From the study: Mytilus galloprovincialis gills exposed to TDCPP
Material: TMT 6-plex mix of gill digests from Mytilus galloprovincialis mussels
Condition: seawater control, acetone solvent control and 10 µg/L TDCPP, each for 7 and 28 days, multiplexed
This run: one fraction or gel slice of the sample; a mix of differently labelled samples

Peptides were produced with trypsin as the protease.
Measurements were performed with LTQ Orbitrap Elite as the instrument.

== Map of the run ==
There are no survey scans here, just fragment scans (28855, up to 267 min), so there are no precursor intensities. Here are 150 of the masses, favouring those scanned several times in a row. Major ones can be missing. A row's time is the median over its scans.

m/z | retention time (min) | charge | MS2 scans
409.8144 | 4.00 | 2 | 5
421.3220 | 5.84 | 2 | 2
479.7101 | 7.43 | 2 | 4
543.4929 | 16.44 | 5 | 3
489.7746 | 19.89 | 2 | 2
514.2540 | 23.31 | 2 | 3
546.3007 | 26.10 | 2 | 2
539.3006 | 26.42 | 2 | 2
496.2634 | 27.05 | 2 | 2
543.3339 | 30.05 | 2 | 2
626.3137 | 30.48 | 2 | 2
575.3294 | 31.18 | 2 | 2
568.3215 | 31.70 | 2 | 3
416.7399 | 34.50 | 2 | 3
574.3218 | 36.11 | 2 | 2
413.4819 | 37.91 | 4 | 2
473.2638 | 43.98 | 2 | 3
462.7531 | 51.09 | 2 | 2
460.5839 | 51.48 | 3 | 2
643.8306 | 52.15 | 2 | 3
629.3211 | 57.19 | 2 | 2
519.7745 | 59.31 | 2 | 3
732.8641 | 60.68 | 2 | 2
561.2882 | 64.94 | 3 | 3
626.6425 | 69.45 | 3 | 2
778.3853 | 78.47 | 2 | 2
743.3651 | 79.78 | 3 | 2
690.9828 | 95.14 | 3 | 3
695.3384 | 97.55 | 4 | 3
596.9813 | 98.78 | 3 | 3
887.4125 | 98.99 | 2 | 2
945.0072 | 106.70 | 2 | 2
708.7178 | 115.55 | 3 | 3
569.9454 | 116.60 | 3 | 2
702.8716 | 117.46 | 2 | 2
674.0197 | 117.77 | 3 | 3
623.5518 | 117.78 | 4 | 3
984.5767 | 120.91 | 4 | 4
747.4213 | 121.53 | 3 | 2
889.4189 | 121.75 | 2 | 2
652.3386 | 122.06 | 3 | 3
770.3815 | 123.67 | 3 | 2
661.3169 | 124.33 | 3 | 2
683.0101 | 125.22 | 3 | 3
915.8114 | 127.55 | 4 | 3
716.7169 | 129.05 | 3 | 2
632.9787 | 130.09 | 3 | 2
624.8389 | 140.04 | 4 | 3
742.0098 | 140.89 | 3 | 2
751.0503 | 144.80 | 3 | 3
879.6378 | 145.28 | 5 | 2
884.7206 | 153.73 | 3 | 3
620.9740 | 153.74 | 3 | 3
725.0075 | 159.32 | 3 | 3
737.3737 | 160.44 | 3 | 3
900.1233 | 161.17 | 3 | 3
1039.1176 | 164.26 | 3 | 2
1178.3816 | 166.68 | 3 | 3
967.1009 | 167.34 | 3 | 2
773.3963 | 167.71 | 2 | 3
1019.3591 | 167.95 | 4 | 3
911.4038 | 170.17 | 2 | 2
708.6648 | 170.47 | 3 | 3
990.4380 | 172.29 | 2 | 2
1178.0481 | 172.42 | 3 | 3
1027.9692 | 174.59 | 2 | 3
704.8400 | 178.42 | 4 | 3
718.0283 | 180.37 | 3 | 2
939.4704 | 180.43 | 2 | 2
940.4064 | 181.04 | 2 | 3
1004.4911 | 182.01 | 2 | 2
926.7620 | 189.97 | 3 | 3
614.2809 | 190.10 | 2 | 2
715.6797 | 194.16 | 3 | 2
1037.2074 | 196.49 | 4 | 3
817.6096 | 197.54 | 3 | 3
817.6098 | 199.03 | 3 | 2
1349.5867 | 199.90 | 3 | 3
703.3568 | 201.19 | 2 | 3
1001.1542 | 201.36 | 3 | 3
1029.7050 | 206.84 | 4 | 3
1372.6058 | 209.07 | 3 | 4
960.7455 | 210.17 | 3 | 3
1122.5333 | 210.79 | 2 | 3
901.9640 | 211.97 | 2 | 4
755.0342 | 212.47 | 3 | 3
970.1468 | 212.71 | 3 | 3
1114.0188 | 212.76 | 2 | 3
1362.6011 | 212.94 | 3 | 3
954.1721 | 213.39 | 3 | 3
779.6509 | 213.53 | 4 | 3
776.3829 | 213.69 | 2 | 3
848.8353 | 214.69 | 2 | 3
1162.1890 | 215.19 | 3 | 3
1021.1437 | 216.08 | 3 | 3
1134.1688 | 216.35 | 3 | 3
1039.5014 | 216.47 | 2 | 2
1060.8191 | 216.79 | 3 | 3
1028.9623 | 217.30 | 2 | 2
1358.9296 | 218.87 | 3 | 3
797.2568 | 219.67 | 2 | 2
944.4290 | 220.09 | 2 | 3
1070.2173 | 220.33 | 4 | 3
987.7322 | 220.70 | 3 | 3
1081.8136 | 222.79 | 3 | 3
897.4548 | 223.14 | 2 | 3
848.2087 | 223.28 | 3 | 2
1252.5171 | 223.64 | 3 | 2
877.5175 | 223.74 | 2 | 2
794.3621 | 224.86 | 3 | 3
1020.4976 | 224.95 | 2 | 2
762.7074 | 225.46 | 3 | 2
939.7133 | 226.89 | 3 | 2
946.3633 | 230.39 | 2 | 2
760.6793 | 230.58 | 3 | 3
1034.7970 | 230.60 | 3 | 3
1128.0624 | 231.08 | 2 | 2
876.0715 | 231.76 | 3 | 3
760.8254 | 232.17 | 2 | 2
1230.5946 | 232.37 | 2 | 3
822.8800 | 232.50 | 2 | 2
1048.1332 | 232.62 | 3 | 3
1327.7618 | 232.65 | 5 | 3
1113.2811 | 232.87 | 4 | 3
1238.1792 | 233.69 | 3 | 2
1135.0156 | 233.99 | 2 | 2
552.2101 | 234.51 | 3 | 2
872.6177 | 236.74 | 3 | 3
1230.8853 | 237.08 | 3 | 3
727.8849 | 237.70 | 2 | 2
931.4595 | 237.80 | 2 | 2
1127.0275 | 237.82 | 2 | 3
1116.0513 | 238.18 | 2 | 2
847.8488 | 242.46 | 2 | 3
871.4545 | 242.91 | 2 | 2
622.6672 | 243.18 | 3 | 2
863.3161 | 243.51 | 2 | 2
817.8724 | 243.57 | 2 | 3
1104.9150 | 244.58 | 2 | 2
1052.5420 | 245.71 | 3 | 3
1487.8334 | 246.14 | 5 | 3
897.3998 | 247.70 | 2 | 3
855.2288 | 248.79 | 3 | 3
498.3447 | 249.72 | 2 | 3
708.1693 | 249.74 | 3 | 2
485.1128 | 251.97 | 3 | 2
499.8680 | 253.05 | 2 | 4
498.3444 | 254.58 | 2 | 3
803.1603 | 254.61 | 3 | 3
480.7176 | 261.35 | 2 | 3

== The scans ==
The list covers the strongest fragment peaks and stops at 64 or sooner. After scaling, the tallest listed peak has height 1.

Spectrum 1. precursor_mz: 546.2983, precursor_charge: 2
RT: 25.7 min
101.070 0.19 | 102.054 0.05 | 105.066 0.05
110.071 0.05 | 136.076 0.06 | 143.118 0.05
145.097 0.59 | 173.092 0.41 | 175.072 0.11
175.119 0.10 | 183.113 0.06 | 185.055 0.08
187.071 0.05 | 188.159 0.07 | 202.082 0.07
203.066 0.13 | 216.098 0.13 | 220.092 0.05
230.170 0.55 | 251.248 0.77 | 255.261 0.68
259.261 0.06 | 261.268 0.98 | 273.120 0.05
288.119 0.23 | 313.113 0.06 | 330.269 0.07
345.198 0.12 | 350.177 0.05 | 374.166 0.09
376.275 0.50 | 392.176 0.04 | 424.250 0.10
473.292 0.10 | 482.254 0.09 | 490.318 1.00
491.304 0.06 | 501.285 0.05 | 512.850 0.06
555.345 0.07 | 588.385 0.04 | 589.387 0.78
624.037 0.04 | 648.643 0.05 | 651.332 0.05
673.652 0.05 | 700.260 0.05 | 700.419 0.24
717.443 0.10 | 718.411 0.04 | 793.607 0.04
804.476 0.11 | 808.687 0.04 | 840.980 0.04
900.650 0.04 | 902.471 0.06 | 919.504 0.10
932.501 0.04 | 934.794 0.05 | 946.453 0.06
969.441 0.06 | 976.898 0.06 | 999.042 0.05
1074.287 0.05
Matched peaks: 101.07 Imm-Q; 145.10 a2; 173.09 b2; 175.07 int(DS-CO); 185.06 int(DS-H2O); 187.07 int(AD); 203.07 int(DS); 216.10 int(SQ); 230.17 intact tag; 288.12 b3; 376.28 y1; 473.29 y2-NH3; 490.32 y2; 589.39 y3; 700.42 y4-NH3; 717.44 y4; 804.48 y5; 902.47 y6-NH3; 919.50 y6
Match: TADSQVNK[+229.1629]
How sure: 99%
From: Mitochondria-eating protein C-terminal domain-containing protein (MGAL_10B048980, A0A8B6BW48)

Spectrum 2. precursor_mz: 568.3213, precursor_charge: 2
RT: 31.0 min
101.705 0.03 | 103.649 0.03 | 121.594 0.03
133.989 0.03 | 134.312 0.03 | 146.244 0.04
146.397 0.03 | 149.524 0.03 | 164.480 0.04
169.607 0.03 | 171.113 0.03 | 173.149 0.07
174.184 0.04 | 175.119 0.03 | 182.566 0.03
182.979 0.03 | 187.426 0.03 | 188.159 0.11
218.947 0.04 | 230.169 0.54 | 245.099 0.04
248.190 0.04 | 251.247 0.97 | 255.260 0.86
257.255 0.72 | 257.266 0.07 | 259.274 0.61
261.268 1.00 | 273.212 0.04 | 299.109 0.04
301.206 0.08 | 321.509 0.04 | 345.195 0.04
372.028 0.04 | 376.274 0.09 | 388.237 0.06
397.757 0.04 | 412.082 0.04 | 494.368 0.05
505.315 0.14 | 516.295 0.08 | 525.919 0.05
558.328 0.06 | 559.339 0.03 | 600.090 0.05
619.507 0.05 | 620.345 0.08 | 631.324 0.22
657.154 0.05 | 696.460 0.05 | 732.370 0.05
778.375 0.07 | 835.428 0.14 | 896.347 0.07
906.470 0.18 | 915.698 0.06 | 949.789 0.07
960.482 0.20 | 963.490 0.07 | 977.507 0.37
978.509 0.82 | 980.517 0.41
Matched peaks: 230.17 intact tag; 273.21 a1; 301.21 b1; 376.27 y1; 388.24 b2; 505.32 y2; 516.30 b4; 620.35 y3; 631.32 b5; 835.43 y6
Match: [+229.1629]-ASAGDEK[+229.1629]
How sure: 90%
From: EF-hand domain-containing protein (MGAL_10B006061, A0A8B6FWZ8)

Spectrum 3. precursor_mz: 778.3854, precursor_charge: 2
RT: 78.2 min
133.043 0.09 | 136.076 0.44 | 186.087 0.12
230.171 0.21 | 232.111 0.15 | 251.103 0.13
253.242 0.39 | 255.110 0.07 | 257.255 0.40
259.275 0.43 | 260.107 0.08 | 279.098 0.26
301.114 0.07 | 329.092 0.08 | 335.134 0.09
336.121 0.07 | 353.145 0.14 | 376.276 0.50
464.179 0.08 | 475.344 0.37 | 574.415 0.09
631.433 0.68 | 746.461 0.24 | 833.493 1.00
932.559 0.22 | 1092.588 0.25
Matched peaks: 133.04 Imm-C(cam); 136.08 Imm-Y; 186.09 int(GQ); 230.17 intact tag; 232.11 int(C[+57.0215]V-CO); 251.10 a2; 260.11 int(C[+57.0215]V); 279.10 b2; 301.11 int(DGQ); 336.12 b3; 376.28 y1; 464.18 b4; 475.34 y2; 574.42 y3; 631.43 y4; 746.46 y5; 833.49 y6; 932.56 y7; 1092.59 y8
Match: YDGQC[+57.0215]VSDGVVK[+229.1629]
How sure: 99%
From: Uncharacterized protein (MGAL_10B061575, A0A8B6EA84)

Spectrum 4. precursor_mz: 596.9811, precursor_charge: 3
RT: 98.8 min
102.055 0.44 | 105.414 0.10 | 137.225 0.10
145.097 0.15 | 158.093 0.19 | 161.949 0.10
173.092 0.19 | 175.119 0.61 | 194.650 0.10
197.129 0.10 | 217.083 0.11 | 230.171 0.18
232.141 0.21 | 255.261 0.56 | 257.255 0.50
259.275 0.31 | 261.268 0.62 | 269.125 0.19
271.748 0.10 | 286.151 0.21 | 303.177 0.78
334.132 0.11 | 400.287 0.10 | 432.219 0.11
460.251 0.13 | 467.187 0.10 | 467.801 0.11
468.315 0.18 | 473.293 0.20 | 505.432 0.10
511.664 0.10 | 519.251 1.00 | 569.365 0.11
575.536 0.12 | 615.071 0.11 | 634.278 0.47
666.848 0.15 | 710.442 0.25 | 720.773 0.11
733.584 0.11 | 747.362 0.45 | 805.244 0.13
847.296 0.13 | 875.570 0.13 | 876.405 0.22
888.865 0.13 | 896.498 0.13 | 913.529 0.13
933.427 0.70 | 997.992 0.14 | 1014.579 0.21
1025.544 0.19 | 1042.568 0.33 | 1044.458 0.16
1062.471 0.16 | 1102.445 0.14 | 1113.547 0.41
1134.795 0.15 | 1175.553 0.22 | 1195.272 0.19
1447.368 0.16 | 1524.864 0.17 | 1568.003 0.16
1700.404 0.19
Matched peaks: 102.06 Imm-E; 158.09 y1-NH3; 175.12 y1; 217.08 int(SE); 230.17 intact tag; 286.15 y2-NH3; 303.18 y2; 432.22 y3; 468.32 b2-NH3; 519.25 y4; 634.28 y5; 710.44 b4-NH3; 747.36 y6; 876.41 y7; 896.50 b6-NH3; 913.53 b6; 933.43 y8; 1014.58 a7; 1025.54 b7-NH3; 1042.57 b7; 1044.46 y9-H2O; 1062.47 y9; 1175.55 y10
Match: [+229.1629]-VRELEGELDSEQR
How sure: 99%
From: Myosin heavy chain (MHC, Q9U0S7)

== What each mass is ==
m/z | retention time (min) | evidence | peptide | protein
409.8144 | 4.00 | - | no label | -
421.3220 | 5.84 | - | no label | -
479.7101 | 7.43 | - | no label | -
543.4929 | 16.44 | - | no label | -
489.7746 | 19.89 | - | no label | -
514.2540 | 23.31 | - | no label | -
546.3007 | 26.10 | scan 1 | TADSQVNK[+229.1629] | Mitochondria-eating protein C-terminal domain-containing protein (A0A8B6BW48)
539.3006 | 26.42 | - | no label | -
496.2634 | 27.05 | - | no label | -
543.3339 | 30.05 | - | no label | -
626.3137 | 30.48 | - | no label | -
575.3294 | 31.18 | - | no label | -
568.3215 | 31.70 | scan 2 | [+229.1629]-ASAGDEK[+229.1629] | EF-hand domain-containing protein (A0A8B6FWZ8)
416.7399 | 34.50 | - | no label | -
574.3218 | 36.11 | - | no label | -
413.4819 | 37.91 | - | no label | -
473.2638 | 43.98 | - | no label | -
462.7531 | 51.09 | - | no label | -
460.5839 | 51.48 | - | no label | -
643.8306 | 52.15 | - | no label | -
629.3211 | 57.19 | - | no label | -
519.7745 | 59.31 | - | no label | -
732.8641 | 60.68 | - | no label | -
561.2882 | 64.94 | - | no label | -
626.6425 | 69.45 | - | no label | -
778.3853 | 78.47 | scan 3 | YDGQC[+57.0215]VSDGVVK[+229.1629] | Uncharacterized protein (A0A8B6EA84)
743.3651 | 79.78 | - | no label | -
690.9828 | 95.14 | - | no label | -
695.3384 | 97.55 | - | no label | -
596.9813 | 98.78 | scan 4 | [+229.1629]-VRELEGELDSEQR | MHC
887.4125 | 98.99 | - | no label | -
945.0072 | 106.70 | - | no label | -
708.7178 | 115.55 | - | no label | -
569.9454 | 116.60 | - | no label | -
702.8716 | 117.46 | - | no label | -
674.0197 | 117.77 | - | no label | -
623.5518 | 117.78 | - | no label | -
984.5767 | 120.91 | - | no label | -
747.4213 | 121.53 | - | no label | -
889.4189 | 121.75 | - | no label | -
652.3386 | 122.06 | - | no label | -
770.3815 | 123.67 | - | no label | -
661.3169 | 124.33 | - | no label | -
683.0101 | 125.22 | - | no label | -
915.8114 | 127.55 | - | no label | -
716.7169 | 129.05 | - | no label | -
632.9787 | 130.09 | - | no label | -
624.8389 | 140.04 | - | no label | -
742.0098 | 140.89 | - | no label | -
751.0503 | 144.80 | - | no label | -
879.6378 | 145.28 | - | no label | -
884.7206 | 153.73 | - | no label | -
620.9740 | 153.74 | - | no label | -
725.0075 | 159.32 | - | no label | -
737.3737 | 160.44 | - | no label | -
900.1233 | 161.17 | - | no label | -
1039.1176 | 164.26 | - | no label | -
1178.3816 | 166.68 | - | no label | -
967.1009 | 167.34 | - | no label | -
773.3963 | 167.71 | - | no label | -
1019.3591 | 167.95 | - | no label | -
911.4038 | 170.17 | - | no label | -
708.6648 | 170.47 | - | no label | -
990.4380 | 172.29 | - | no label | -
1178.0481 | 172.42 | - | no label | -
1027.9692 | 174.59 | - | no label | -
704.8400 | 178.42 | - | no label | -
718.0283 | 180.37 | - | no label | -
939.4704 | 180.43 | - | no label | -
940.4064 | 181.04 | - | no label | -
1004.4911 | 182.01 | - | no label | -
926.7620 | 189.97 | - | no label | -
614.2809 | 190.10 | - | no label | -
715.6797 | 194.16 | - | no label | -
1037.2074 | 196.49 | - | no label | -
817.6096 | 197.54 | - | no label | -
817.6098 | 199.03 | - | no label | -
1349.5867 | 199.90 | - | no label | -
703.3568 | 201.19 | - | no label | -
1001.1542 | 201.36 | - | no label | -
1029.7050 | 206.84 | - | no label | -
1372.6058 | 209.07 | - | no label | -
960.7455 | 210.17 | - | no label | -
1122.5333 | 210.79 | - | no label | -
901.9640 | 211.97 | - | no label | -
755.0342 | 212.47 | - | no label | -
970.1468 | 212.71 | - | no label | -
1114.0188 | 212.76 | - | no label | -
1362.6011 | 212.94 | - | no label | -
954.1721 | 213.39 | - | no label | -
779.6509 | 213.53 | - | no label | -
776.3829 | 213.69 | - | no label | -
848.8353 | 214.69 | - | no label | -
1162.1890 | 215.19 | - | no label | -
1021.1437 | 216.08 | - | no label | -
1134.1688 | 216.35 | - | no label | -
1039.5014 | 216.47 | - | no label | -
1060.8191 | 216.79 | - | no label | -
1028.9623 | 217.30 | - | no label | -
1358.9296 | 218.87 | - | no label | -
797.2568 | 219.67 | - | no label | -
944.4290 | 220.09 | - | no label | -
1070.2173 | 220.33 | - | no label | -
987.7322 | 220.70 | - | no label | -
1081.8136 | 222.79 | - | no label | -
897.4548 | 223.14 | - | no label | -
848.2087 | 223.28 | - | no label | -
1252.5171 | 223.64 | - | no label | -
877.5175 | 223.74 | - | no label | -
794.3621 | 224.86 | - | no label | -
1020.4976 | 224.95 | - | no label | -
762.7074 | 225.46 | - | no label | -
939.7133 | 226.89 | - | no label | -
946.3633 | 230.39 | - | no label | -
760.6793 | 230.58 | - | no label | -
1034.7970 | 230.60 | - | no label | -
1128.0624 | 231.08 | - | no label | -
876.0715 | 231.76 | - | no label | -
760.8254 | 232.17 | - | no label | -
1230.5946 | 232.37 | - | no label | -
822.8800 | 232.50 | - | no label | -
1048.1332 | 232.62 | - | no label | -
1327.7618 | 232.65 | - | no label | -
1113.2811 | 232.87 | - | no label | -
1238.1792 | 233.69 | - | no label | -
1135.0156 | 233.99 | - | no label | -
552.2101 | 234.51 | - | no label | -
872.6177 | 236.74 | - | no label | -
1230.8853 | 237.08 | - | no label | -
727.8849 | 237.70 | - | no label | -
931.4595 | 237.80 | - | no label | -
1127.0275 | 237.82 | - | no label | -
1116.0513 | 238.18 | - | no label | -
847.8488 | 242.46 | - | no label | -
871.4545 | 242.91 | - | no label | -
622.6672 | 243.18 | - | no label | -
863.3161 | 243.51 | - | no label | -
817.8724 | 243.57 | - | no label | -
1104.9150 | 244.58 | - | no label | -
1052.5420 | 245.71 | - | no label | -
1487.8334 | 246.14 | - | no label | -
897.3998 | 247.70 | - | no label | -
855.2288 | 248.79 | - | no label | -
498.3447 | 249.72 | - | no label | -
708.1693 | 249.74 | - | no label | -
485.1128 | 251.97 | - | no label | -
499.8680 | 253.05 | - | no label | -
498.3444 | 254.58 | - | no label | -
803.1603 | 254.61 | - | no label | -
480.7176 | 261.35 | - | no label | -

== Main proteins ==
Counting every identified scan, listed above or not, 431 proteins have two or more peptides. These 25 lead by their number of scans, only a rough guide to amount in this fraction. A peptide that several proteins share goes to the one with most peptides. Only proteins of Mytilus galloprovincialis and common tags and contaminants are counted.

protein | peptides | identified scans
Rootletin (MGAL_10B030738, A0A8B6DTX0) | 34 | 44
Uncharacterized protein (MGAL_10B077567, A0A8B6HIV7) | 22 | 34
Spectrin alpha (MGAL_10B045158, A0A8B6D980) | 26 | 28
Myosin heavy chain (MHC, Q9U0S7) | 22 | 26
Paramyosin (O96064) | 20 | 25
Myosin heavy chain (MGAL_10B062845, A0A8B6EPW8) | 16 | 19
Dynein heavy chain, axonemal (MGAL_10B063050, A0A8B6DPS1) | 16 | 18
Major vault protein (MGAL_10B062589, A0A8B6C847) | 14 | 17
Tropomyosin (P91958) | 11 | 16
Actin (MGAL_10B092169A, A0A8B6GYR0) | 7 | 16
Collagen, type VI, alpha (MGAL_10B022863, A0A8B6H779) | 15 | 15
Meiosis-specific nuclear structural protein 1 (MGAL_10B002829, A0A8B6FQY4) | 12 | 13
Sulfhydryl light chain (MGAL_10B062531, A0A8B6FVU8) | 11 | 13
Tubulin beta chain (MGAL_10B061204, A0A8B6FTF9) | 5 | 13
Uncharacterized protein (MGAL_10B054671, A0A8B6E647) | 11 | 11
Heat shock protein 90 (hsp90-2, C0Z203) | 8 | 11
Collagen, type I, alpha (MGAL_10B045976, A0A8B6F890) | 7 | 11
SCO-spondin (MGAL_10B040589, A0A8B6DPQ0) | 10 | 10
Golgin subfamily B member 1 (MGAL_10B045670, A0A8B6HT29) | 10 | 10
Heparan sulfate proteoglycan 2 (Perlecan) (MGAL_10B082162, A0A8B6H9R0) | 9 | 10
Na(+)/H(+) exchange regulatory cofactor NHE-RF1 (MGAL_10B090183, A0A8B6EU84) | 6 | 10
Protein disulfide-isomerase (MGAL_10B041861, A0A8B6G1S8) | 6 | 10
Radixin (MGAL_10B004859, A0A8B6D723) | 7 | 9
Heterogeneous nuclear ribonucleoprotein K (MGAL_10B008791, A0A8B6C7D8) | 6 | 9
EF-hand domain-containing protein (MGAL_10B074860, A0A8B6GHU1) | 5 | 9